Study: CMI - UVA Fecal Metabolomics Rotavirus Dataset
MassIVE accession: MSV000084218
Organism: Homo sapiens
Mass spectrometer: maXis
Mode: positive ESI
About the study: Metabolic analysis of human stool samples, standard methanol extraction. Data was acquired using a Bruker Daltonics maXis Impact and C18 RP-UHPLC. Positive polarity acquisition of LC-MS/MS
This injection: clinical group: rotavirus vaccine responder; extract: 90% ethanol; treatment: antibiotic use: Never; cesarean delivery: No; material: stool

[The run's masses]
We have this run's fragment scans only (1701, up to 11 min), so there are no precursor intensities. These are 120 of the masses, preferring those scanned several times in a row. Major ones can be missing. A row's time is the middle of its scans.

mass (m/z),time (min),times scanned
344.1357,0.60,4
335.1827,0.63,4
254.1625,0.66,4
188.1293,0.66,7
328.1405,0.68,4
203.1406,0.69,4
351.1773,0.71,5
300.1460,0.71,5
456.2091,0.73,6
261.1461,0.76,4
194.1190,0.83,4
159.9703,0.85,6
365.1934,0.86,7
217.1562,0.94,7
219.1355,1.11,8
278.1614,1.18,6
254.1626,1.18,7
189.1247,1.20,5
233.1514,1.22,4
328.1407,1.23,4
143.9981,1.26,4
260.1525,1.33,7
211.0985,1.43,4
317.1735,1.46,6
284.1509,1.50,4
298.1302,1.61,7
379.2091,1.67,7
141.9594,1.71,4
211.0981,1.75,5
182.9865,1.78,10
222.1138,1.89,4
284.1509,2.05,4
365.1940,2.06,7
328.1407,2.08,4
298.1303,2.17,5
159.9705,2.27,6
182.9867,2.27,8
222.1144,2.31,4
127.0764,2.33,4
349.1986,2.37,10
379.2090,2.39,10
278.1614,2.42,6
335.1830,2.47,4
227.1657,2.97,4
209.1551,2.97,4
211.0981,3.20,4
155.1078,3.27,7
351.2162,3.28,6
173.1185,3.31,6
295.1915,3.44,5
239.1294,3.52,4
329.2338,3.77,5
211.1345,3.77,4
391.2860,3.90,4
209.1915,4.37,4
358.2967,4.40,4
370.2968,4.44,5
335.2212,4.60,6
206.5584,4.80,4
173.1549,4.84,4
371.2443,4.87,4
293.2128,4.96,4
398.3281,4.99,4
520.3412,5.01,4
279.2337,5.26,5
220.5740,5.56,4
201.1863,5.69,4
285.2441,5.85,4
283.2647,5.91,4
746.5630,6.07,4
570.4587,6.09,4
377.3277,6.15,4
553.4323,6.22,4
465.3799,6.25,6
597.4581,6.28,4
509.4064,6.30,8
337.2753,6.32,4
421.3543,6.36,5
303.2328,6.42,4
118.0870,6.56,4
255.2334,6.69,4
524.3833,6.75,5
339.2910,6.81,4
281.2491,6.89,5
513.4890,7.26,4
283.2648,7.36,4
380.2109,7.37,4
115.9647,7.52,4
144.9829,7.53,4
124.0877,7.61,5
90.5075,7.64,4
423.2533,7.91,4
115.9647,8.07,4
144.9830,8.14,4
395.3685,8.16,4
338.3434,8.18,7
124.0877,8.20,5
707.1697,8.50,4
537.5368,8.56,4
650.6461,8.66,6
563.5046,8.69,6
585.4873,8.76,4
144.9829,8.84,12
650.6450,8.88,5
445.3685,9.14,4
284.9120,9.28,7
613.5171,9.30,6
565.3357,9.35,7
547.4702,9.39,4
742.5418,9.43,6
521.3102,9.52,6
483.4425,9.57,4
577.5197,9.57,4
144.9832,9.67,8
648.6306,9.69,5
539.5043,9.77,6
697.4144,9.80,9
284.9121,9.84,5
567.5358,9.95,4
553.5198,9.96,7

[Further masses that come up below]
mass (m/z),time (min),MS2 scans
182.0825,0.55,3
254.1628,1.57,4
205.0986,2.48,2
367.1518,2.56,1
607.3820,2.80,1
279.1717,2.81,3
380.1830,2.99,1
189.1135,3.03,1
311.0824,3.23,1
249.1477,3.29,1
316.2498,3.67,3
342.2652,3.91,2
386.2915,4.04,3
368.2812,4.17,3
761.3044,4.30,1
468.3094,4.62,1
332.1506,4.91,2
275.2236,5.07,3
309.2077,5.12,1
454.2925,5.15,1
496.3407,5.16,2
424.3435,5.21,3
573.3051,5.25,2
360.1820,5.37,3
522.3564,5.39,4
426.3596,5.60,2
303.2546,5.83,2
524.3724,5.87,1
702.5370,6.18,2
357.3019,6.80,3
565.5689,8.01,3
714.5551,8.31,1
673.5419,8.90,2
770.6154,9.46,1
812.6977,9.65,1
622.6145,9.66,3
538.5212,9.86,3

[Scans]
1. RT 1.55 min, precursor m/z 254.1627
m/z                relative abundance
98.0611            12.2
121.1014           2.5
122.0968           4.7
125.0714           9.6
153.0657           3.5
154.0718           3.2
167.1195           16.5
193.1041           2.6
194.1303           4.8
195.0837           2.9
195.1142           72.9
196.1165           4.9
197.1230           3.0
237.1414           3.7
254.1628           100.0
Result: [M+H]+ of C11H19N5O2; a weak lead is Verpacamide A, NC(N)=NCCCC1NC(=O)C2CCCN2C1=O or something close to it.
Peak assignments: 254.1628: precursor | 195.1142: C10H15N2O2+ (loss of CH5N3) | 194.1303: C10H16N3O+ (loss of CH4N2O) | 167.1195: C9H15N2O+ (loss of C2H5N3O) | 125.0714: C6H9N2O+ (loss of C5H11N3O) | 122.0968: C8H12N+ (loss of C3H8N4O2) | 98.0611: C5H8NO+ (loss of C6H12N4O)

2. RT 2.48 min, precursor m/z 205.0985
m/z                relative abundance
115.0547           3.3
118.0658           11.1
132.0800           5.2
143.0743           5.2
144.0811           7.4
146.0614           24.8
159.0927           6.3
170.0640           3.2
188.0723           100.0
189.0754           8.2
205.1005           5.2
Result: Level 2: Tryptophan | C11H12N2O2 | [M+H]+ | c1cccc2c(CC(N)C(=O)O)c[nH]c12 Alternative with the same formula: O=C(O)CNCc1c[nH]c2ccccc12.
Peak assignments: 205.1005: precursor | 188.0723: C11H10NO2+ (loss of NH3) | 159.0927: C10H11N2+ (loss of CH2O2) | 146.0614: C9H8NO+ (loss of C2H5NO) | 144.0811: C10H10N+ (loss of CH3NO2) | 118.0658: C8H8N+ (loss of C3H5NO2) | 115.0547: C9H7+ (loss of C2H6N2O2)

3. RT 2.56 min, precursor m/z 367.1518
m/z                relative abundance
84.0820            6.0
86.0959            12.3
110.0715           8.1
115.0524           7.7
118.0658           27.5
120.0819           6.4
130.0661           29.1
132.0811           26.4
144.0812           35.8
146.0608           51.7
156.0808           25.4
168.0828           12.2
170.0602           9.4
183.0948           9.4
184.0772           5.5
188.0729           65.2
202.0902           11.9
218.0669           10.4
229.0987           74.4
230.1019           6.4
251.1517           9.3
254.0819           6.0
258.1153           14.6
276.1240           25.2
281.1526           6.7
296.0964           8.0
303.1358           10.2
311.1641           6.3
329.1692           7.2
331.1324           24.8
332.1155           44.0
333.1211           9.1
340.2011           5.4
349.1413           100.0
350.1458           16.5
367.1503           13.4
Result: [M+H]+ of C17H22N2O7; probably 1-beta-D-Glucopyranosyl-L-tryptophan, NC(Cc1cn(C2OC(CO)C(O)C(O)C2O)c2ccccc12)C(=O)O or a near isomer.
Peak assignments: 367.1503: precursor | 349.1413: C17H21N2O6+ (loss of H2O) | 332.1155: C17H18NO6+ (loss of H2O + NH3) | 331.1324: C17H19N2O5+ (loss of 2 H2O) | 303.1358: C16H19N2O4+ (loss of CH2O2 + H2O) | 281.1526: C14H21N2O4+ (loss of C3H2O3) | 276.1240: C15H18NO4+ (loss of C2H5NO3) | 258.1153: C15H16NO3+ (loss of C2H7NO4) | 254.0819: C15H12NO3+ | 229.0987: C13H13N2O2+ (loss of C4H10O5) | 218.0669: C8H12NO6+ (loss of C9H11NO) | 184.0772: C12H10NO+ (loss of C5H13NO6) | 170.0602: C11H8NO+ (loss of C6H15NO6) | 168.0828: C12H10N+ (loss of C5H13NO7) | 156.0808: C11H10N+ | 146.0608: C9H8NO+ | 144.0812: C10H10N+ | 132.0811: C9H10N+ | 130.0661: C9H8N+ | 120.0819: C8H10N+ | 118.0658: C8H8N+ | 84.0820: C5H10N+

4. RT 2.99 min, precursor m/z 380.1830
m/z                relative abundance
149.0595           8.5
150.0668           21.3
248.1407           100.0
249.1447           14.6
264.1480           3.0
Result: Likely CCCCCC(=O)Cc1cnc2ccn(C3OC(CO)C(O)C3O)c(=O)n12 (C18H25N3O6, [M+H]+).
Possible structures for C18H25N3O6 [M+H]+ (probability): 76% CCCCCC(=O)Cc1cnc2ccn(C3OC(CO)C(O)C3O)c(=O)n12 | 24% not listed
Peak assignments: 248.1407: C13H18N3O2+ (*n1ccc2ncc(CC(=O)CCCCC)n2c1=O) | 150.0668: C7H8N3O+

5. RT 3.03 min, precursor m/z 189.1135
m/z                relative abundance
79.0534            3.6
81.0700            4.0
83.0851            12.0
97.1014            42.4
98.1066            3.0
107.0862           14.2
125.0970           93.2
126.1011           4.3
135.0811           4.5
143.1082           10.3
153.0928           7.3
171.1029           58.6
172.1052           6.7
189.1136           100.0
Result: [M+H]+ of Azelaic acid (C9H16O4); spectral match. O=C(O)CCCCCCCC(=O)O.
Peak assignments: 189.1136: precursor | 171.1029: C9H15O3+ (loss of H2O) | 153.0928: C9H13O2+ (loss of 2 H2O) | 143.1082: C8H15O2+ (loss of CH2O2) | 135.0811: C9H11O+ (loss of 3 H2O) | 125.0970: C8H13O+ (loss of CH2O2 + H2O) | 107.0862: C8H11+ | 97.1014: C7H13+ (loss of C2H4O4) | 83.0851: C6H11+ (loss of C3H6O4)

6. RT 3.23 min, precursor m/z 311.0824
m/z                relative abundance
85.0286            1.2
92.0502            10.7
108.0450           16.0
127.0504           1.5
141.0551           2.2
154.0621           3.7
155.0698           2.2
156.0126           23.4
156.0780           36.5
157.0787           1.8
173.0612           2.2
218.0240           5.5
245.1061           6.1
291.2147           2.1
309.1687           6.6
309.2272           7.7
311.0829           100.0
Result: Level 3: C12H14N4O4S | [M+H]+ | Sulfadimethoxine or isomer | COc1cc(NS(=O)(=O)c2ccc(N)cc2)nc(OC)n1 The isomer Sulfadoxine (COc1ncnc(NS(=O)(=O)c2ccc(N)cc2)c1OC) fits about as well.
Peak assignments: 311.0829: precursor | 218.0240: C6H8N3O4S+ (loss of C6H7N) | 156.0780: C6H10N3O2+ (loss of C6H5NO2S) | 156.0126: C6H6NO2S+ (loss of C6H9N3O2) | 154.0621: C6H8N3O2+ (loss of C6H7NO2S) | 141.0551: C7H9O3+ (loss of C5H6N4OS) | 127.0504: C5H7N2O2+ (loss of C7H8N2O2S) | 108.0450: C6H6NO+ | 92.0502: C6H6N+

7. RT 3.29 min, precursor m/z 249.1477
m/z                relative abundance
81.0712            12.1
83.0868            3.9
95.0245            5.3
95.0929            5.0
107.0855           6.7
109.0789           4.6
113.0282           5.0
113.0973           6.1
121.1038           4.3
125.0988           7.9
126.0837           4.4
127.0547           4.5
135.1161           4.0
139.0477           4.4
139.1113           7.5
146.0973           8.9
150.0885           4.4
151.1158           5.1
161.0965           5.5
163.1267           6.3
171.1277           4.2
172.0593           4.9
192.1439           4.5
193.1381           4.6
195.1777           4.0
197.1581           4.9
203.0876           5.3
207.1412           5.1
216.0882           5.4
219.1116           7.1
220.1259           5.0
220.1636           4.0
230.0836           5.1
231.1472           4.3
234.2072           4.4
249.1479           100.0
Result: [M+Na]+ of C13H22O3; best candidate, uncertain: Methyl dihydrojasmonate, CCCCCC1C(=O)CCC1CC(=O)OC.

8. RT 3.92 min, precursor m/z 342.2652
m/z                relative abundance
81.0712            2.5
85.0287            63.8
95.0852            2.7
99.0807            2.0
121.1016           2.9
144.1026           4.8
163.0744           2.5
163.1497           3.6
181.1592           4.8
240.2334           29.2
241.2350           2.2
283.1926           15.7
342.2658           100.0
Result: Lipid: CAR 12:1 (C19H35NO4, [M+H]+).
Peak assignments: 342.2658: precursor | 283.1926: C16H27O4+ (loss of C3H9N) | 240.2334: C15H30NO+ (loss of C4H6O3) | 181.1592: C12H21O+ (loss of C7H15NO3) | 163.1497: C12H19+ (loss of C7H17NO4) | 144.1026: C7H14NO2+ (loss of C12H22O2) | 121.1016: C9H13+ | 95.0852: C7H11+ | 85.0287: C4H5O2+

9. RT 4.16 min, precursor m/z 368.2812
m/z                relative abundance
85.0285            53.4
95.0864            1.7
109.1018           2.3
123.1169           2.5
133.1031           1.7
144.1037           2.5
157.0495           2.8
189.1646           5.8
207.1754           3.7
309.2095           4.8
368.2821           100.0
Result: [M+H]+ of CAR 14:2, C21H37NO4 (rule-based lipid annotation). Double-bond position and branching are not determined.
Peak assignments: 368.2821: precursor | 309.2095: C18H29O4+ (loss of C3H9N) | 207.1754: C14H23O+ (loss of C7H15NO3) | 189.1646: C14H21+ (loss of C7H17NO4) | 144.1037: C7H14NO2+ | 123.1169: C9H15+ | 109.1018: C8H13+ | 85.0285: C4H5O2+

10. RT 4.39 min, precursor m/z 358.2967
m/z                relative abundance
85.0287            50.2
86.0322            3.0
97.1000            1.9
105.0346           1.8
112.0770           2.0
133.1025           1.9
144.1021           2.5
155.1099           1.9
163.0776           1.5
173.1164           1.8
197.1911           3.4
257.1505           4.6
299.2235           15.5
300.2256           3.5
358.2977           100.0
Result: Fragments are those of a acylcarnitine. Mass fits CAR 13:0, C20H39NO4, as [M+H]+.
Peak assignments: 358.2977: precursor | 299.2235: C17H31O4+ (loss of C3H9N) | 197.1911: C13H25O+ (loss of C7H15NO3) | 144.1021: C7H14NO2+ | 85.0287: C4H5O2+

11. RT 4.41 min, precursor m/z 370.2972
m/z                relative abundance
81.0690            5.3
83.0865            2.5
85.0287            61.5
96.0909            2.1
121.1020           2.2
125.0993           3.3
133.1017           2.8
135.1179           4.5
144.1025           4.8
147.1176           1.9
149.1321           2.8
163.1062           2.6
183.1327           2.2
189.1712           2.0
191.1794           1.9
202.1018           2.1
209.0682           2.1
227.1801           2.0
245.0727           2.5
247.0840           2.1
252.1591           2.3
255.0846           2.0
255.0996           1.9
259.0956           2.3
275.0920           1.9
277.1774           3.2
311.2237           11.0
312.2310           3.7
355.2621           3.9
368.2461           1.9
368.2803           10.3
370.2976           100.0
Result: [M+H]+ of CAR 14:1, C21H39NO4 (rule-based lipid annotation). Double-bond position and branching are not determined.
Peak assignments: 370.2976: precursor | 311.2237: C18H31O4+ (loss of C3H9N) | 144.1025: C7H14NO2+ | 135.1179: C10H15+ | 133.1017: C10H13+ | 85.0287: C4H5O2+ | 83.0865: C6H11+

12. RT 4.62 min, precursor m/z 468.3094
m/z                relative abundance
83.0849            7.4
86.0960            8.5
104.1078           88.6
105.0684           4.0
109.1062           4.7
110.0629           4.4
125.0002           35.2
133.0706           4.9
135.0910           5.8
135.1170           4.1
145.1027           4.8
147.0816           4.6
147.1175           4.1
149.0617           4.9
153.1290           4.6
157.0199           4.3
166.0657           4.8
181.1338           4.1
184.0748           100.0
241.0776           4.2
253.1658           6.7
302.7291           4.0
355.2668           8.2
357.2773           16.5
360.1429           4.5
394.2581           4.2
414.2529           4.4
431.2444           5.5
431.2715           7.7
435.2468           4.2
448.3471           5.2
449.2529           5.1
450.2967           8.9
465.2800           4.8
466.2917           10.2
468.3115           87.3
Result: lysophosphatidylcholine; LPC 14:0; C22H46NO7P; [M+H]+.
Peak assignments: 468.3115: precursor | 184.0748: C5H15NO4P+ | 166.0657: C12H8N+ | 153.1290: C10H17O+ | 147.1175: C11H15+ | 147.0816: C10H11O+ | 145.1027: C11H13+ | 135.1170: C10H15+ | 125.0002: C2H6O4P+ | 104.1078: C5H14NO+ | 86.0960: C5H12N+

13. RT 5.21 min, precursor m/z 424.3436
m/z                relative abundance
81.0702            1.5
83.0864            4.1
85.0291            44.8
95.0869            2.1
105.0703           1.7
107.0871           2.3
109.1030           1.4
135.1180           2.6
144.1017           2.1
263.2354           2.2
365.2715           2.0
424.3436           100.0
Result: Fragments are those of a acylcarnitine. Mass fits CAR 18:2, C25H45NO4, as [M+H]+. Double-bond position and branching are not determined.
Peak assignments: 424.3436: precursor | 365.2715: C22H37O4+ (loss of C3H9N) | 135.1180: C10H15+ | 107.0871: C8H11+ | 95.0869: C7H11+ | 85.0291: C4H5O2+ | 83.0864: C6H11+

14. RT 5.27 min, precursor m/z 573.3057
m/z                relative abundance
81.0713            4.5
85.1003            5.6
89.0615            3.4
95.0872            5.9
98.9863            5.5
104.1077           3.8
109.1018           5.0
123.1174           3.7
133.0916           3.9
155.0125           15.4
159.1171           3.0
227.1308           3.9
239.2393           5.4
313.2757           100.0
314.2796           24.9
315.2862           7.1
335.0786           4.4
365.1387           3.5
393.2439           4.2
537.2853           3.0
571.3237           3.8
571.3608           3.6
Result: Tentatively the lipid LPI 16:0 (C25H49O12P, [M+H]+). This scan alone may not settle the call.
Peak assignments: 393.2439: C19H38O6P+ (loss of C6H12O6) | 313.2757: C19H37O3+ | 239.2393: C16H31O+ | 109.1018: C8H13+ | 81.0713: C6H9+

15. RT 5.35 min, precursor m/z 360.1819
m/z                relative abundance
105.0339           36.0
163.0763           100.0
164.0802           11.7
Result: [M+NH4]+ of C20H22O5; probably Di(propylene glycol) dibenzoate, CC(COCC(C)OC(=O)c1ccccc1)OC(=O)c1ccccc1 or a near isomer.
Possible structures for C20H22O5 [M+NH4]+ (probability): 31% Di(propylene glycol) dibenzoate, CC(COCC(C)OC(=O)c1ccccc1)OC(=O)c1ccccc1 | 14% 2-(2-benzoyloxypropoxy)propyl benzoate, CC(COC(=O)c1ccccc1)OCC(C)OC(=O)c1ccccc1 | 6% 2-(1-benzoyloxypropan-2-yloxy)propyl benzoate, CC(COC(=O)c1ccccc1)OC(C)COC(=O)c1ccccc1 | 4% 3-(3-benzoyloxypropoxy)propyl benzoate, O=C(OCCCOCCCOC(=O)c1ccccc1)c1ccccc1 | 45% not listed
Peak assignments: 163.0763: C10H11O2+ (loss of C10H15NO3) | 105.0339: C7H5O+

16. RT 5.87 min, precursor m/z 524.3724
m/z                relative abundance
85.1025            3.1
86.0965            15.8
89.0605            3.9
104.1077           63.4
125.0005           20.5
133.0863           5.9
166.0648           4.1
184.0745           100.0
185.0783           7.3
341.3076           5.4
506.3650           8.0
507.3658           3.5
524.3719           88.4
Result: Fragments are those of a lysophosphatidylcholine. Mass fits LPC 18:0, C26H54NO7P, as [M+H]+. Branching and the place of the chain on the backbone are not determined.
Peak assignments: 524.3719: precursor | 506.3650: C26H53NO6P+ (loss of H2O) | 341.3076: C21H41O3+ (loss of C5H14NO4P) | 184.0745: C5H15NO4P+ | 166.0648: C5H13NO3P+ | 125.0005: C2H6O4P+ | 104.1077: C5H14NO+ | 86.0965: C5H12N+

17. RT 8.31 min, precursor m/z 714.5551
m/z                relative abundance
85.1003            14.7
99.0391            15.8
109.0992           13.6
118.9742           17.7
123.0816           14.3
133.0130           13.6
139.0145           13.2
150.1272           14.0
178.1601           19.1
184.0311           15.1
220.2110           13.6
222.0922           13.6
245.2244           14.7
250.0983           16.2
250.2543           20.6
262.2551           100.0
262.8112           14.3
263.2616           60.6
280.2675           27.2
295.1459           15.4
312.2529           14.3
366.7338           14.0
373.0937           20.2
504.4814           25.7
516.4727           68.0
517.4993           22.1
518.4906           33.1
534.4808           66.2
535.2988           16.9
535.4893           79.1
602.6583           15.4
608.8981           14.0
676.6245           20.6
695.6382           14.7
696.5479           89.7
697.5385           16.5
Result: Tentatively the lipid HexCer 34:2;O3 (C40H75NO9, [M+H]+).
Peak assignments: 696.5479: C40H74NO8+ (loss of H2O) | 535.4893: C38H63O+ | 534.4808: C38H62O+• | 517.4993: C35H65O2+ (loss of C5H11NO7) | 516.4727: C38H60+• | 504.4814: C33H62NO2+ | 262.2551: C18H32N+ | 250.2543: C17H32N+ | 222.0922: C15H12NO+ | 178.1601: C12H20N+ | 133.0130: C4H5O5+ | 123.0816: C8H11O+

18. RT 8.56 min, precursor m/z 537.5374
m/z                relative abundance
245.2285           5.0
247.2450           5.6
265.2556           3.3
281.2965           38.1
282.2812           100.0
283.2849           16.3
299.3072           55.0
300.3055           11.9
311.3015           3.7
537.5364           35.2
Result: [M+H]+ of C34H68N2O2; a weak lead is N-[2-(hexadecanoylamino)ethyl]hexadecanamide, CCCCCCCCCCCCCCCC(=O)NCCNC(=O)CCCCCCCCCCCCCCC or something close to it.
Peak assignments: 537.5364: precursor | 299.3072: C18H39N2O+ | 282.2812: C18H36NO+ | 281.2965: C18H37N2+ | 245.2285: C18H29+

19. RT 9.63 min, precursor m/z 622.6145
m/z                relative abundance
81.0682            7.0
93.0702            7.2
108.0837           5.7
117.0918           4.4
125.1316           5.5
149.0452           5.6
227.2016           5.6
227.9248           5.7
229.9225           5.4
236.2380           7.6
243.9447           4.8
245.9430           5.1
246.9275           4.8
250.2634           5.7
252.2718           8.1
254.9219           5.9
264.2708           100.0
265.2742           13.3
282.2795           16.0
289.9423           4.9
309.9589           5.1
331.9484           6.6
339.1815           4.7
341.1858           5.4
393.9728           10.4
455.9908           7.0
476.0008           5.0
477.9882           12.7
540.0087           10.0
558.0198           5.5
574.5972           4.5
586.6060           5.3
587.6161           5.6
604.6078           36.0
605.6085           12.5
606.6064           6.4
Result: Level 3: Cer 18:1;O2/22:0 | C40H79NO3 | [M+H]+.
Peak assignments: 604.6078: C40H78NO2+ (loss of H2O) | 574.5972: C39H76NO+ (loss of CH4O2) | 282.2795: C18H36NO+ | 264.2708: C18H34N+ | 236.2380: C16H30N+ | 227.2016: C14H27O2+ | 117.0918: C6H13O2+ | 93.0702: C7H9+

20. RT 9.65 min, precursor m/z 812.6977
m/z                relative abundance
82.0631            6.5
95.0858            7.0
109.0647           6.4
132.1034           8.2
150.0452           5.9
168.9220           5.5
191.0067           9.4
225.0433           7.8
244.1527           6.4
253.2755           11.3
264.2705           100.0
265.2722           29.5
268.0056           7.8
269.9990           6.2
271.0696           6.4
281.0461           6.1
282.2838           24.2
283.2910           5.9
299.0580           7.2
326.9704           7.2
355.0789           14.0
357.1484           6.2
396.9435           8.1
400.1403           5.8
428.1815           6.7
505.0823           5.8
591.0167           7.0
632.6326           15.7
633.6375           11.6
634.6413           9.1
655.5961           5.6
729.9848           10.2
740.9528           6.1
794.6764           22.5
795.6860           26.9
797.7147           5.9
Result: HexCer 18:1;O2/24:0, C48H93NO8, [M+H]+; hexosylceramide by its class-specific fragments.
Peak assignments: 633.6375: C46H81+ | 264.2705: C18H34N+ | 132.1034: C6H14NO2+ | 109.0647: C7H9O+ | 95.0858: C7H11+

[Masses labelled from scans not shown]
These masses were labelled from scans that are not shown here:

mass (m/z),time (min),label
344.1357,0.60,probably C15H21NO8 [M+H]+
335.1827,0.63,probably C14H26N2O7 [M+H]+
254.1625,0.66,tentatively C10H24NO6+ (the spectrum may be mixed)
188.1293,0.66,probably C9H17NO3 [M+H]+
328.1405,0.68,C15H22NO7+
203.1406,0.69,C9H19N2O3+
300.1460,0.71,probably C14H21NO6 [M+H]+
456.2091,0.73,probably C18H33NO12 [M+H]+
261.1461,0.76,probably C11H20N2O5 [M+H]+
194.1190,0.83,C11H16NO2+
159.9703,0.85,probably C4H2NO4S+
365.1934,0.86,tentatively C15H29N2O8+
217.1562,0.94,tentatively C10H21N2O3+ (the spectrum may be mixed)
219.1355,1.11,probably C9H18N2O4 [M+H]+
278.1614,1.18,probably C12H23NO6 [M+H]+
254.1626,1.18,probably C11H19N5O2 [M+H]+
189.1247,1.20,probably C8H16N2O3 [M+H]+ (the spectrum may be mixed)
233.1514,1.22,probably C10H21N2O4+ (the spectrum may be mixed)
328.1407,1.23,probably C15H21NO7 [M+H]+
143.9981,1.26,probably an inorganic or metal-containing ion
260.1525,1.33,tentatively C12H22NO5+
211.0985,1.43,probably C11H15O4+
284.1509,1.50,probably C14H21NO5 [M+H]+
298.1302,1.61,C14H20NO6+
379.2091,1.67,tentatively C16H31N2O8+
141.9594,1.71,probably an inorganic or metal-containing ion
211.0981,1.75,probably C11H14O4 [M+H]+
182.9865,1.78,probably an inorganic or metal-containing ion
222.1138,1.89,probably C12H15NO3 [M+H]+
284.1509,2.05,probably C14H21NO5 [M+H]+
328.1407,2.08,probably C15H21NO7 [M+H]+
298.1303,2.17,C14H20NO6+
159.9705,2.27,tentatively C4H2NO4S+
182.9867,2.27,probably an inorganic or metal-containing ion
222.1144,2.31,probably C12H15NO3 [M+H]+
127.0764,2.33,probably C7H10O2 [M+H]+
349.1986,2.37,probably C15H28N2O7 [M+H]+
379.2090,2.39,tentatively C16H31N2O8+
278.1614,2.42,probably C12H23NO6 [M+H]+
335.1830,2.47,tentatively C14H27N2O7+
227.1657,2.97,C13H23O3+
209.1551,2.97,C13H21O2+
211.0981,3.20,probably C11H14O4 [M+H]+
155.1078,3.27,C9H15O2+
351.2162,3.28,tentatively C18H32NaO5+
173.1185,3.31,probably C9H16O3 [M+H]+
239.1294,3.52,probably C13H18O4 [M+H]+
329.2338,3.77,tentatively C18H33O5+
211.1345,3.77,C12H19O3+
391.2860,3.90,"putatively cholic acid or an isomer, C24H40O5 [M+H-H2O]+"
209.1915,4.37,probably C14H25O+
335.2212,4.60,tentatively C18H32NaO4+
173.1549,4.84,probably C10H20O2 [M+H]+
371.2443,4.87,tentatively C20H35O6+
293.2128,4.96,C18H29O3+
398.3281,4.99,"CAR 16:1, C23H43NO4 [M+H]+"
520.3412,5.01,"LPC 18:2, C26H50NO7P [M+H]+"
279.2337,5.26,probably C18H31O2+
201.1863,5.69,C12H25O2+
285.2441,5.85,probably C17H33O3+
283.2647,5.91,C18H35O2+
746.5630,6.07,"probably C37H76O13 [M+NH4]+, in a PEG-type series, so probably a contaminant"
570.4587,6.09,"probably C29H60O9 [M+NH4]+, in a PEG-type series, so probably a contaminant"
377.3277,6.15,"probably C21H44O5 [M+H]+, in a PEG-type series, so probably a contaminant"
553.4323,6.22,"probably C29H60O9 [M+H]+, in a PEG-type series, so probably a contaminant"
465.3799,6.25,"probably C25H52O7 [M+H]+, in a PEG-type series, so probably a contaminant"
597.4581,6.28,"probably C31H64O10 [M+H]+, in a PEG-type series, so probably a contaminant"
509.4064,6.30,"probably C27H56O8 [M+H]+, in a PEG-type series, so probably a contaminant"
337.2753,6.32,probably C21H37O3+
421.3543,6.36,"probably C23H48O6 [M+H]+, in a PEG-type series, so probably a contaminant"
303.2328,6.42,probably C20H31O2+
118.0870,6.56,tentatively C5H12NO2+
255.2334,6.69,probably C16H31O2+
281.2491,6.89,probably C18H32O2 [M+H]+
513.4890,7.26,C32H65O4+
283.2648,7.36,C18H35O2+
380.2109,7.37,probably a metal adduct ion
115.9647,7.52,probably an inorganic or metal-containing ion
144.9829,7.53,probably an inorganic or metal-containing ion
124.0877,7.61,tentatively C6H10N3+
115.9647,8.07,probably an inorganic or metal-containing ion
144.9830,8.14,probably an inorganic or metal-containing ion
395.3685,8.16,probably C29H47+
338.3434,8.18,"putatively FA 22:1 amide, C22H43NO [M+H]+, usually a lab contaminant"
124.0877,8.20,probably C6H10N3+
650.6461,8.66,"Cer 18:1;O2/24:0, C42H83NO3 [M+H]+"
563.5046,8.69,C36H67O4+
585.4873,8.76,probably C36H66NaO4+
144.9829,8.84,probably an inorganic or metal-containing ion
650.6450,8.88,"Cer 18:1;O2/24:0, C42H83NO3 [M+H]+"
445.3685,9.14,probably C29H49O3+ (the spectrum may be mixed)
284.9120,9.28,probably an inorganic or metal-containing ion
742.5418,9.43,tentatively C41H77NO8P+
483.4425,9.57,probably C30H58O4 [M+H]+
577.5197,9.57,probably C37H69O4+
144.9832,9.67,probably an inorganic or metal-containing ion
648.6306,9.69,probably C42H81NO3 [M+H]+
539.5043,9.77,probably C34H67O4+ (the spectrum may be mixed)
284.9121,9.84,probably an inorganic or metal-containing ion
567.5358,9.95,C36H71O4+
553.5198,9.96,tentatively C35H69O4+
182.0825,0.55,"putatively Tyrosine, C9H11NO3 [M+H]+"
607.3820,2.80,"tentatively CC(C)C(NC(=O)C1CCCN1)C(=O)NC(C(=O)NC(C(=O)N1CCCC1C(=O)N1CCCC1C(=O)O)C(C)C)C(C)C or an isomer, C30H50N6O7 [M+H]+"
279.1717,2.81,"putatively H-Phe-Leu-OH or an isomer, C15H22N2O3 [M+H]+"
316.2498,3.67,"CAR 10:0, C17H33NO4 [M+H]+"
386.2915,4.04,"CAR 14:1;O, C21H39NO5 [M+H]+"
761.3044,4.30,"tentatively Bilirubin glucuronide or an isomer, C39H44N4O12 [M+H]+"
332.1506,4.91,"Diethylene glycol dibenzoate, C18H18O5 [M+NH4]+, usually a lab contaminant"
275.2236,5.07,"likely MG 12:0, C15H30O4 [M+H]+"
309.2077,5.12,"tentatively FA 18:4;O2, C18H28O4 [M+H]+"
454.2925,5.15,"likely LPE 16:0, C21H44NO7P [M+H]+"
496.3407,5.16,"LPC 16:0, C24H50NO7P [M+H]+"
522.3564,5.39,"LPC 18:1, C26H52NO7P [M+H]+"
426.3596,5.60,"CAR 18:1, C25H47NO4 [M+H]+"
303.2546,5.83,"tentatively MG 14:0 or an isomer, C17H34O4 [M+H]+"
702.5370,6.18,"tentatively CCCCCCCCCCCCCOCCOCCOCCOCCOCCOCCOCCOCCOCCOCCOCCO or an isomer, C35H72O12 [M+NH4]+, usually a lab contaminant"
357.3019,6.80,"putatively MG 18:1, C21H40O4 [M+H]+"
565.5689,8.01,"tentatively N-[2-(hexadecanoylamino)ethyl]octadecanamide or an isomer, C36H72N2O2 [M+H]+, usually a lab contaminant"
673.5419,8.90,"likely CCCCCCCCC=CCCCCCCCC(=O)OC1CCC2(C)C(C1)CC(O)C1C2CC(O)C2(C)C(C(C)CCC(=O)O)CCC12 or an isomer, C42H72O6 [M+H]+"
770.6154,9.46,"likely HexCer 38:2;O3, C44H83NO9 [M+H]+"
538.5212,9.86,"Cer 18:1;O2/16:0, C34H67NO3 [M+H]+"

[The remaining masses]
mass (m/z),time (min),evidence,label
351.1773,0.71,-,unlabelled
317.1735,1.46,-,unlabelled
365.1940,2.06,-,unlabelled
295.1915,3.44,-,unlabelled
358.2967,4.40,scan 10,"CAR 13:0, C20H39NO4 [M+H]+"
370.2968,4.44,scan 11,"CAR 14:1, C21H39NO4 [M+H]+"
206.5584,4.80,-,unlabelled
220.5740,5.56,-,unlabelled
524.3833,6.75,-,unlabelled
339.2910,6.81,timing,probably [M+H-H2O]+ of the molecule that gives 357.3019 (putatively MG 18:1)
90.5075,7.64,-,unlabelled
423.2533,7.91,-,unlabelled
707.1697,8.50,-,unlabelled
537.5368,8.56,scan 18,"tentatively N-[2-(hexadecanoylamino)ethyl]hexadecanamide or an isomer, C34H68N2O2 [M+H]+, usually a lab contaminant"
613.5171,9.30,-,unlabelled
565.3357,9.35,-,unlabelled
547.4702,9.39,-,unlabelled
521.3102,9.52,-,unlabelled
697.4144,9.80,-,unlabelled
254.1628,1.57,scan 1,"tentatively Verpacamide A or an isomer, C11H19N5O2 [M+H]+"
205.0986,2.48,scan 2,"putatively Tryptophan or an isomer, C11H12N2O2 [M+H]+"
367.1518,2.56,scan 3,"likely 1-beta-D-Glucopyranosyl-L-tryptophan or an isomer, C17H22N2O7 [M+H]+"
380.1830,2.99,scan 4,"likely CCCCCC(=O)Cc1cnc2ccn(C3OC(CO)C(O)C3O)c(=O)n12, C18H25N3O6 [M+H]+"
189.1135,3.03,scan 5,"putatively Azelaic acid, C9H16O4 [M+H]+"
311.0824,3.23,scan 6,"tentatively Sulfadimethoxine or an isomer, C12H14N4O4S [M+H]+, often an added standard"
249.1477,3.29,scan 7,"tentatively Methyl dihydrojasmonate, C13H22O3 [M+Na]+"
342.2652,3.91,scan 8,"CAR 12:1, C19H35NO4 [M+H]+"
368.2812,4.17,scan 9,"CAR 14:2, C21H37NO4 [M+H]+"
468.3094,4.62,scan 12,"LPC 14:0, C22H46NO7P [M+H]+"
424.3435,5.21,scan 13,"CAR 18:2, C25H45NO4 [M+H]+"
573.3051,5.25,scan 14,"tentatively LPI 16:0, C25H49O12P [M+H]+"
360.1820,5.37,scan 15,"likely Di(propylene glycol) dibenzoate or an isomer, C20H22O5 [M+NH4]+, usually a lab contaminant"
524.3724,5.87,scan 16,"LPC 18:0, C26H54NO7P [M+H]+"
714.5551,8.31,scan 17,"tentatively HexCer 34:2;O3, C40H75NO9 [M+H]+"
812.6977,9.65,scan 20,"HexCer 18:1;O2/24:0, C48H93NO8 [M+H]+"
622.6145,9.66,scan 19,"Cer 18:1;O2/22:0, C40H79NO3 [M+H]+"

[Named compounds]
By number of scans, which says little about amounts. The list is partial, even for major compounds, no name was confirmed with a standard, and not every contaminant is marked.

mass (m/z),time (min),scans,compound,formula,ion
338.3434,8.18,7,"putatively FA 22:1 amide, usually a lab contaminant",C22H43NO,[M+H]+
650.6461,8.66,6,Cer 18:1;O2/24:0,C42H83NO3,[M+H]+
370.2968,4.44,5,CAR 14:1,C21H39NO4,[M+H]+
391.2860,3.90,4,putatively cholic acid or an isomer,C24H40O5,[M+H-H2O]+
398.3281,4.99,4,CAR 16:1,C23H43NO4,[M+H]+
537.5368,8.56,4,"tentatively N-[2-(hexadecanoylamino)ethyl]hexadecanamide or an isomer, usually a lab contaminant",C34H68N2O2,[M+H]+
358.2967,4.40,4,CAR 13:0,C20H39NO4,[M+H]+
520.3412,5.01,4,LPC 18:2,C26H50NO7P,[M+H]+
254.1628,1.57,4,tentatively Verpacamide A or an isomer,C11H19N5O2,[M+H]+
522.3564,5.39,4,LPC 18:1,C26H52NO7P,[M+H]+
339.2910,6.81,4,putatively MG 18:1,C21H40O4,probably [M+H-H2O]+
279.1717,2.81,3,putatively H-Phe-Leu-OH or an isomer,C15H22N2O3,[M+H]+
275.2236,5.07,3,likely MG 12:0,C15H30O4,[M+H]+
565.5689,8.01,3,"tentatively N-[2-(hexadecanoylamino)ethyl]octadecanamide or an isomer, usually a lab contaminant",C36H72N2O2,[M+H]+
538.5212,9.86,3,Cer 18:1;O2/16:0,C34H67NO3,[M+H]+
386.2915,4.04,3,CAR 14:1;O,C21H39NO5,[M+H]+
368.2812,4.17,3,CAR 14:2,C21H37NO4,[M+H]+
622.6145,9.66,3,Cer 18:1;O2/22:0,C40H79NO3,[M+H]+
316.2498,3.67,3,CAR 10:0,C17H33NO4,[M+H]+
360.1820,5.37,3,"likely Di(propylene glycol) dibenzoate or an isomer, usually a lab contaminant",C20H22O5,[M+NH4]+
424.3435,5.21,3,CAR 18:2,C25H45NO4,[M+H]+
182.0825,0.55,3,putatively Tyrosine,C9H11NO3,[M+H]+
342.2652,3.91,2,CAR 12:1,C19H35NO4,[M+H]+
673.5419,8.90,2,likely CCCCCCCCC=CCCCCCCCC(=O)OC1CCC2(C)C(C1)CC(O)C1C2CC(O)C2(C)C(C(C)CCC(=O)O)CCC12 or an isomer,C42H72O6,[M+H]+
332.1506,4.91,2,"Diethylene glycol dibenzoate, usually a lab contaminant",C18H18O5,[M+NH4]+
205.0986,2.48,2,putatively Tryptophan or an isomer,C11H12N2O2,[M+H]+
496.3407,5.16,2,LPC 16:0,C24H50NO7P,[M+H]+
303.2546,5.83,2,tentatively MG 14:0 or an isomer,C17H34O4,[M+H]+
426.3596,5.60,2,CAR 18:1,C25H47NO4,[M+H]+
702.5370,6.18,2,"tentatively CCCCCCCCCCCCCOCCOCCOCCOCCOCCOCCOCCOCCOCCOCCOCCO or an isomer, usually a lab contaminant",C35H72O12,[M+NH4]+
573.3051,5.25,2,tentatively LPI 16:0,C25H49O12P,[M+H]+
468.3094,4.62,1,LPC 14:0,C22H46NO7P,[M+H]+
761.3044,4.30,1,tentatively Bilirubin glucuronide or an isomer,C39H44N4O12,[M+H]+
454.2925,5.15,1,likely LPE 16:0,C21H44NO7P,[M+H]+
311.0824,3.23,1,"tentatively Sulfadimethoxine or an isomer, often an added standard",C12H14N4O4S,[M+H]+
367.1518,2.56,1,likely 1-beta-D-Glucopyranosyl-L-tryptophan or an isomer,C17H22N2O7,[M+H]+
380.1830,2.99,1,likely CCCCCC(=O)Cc1cnc2ccn(C3OC(CO)C(O)C3O)c(=O)n12,C18H25N3O6,[M+H]+
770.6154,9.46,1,likely HexCer 38:2;O3,C44H83NO9,[M+H]+
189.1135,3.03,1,putatively Azelaic acid,C9H16O4,[M+H]+
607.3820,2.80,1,tentatively CC(C)C(NC(=O)C1CCCN1)C(=O)NC(C(=O)NC(C(=O)N1CCCC1C(=O)N1CCCC1C(=O)O)C(C)C)C(C)C or an isomer,C30H50N6O7,[M+H]+
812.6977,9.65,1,HexCer 18:1;O2/24:0,C48H93NO8,[M+H]+
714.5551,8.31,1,tentatively HexCer 34:2;O3,C40H75NO9,[M+H]+
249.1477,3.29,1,tentatively Methyl dihydrojasmonate,C13H22O3,[M+Na]+
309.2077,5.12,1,tentatively FA 18:4;O2,C18H28O4,[M+H]+
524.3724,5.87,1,LPC 18:0,C26H54NO7P,[M+H]+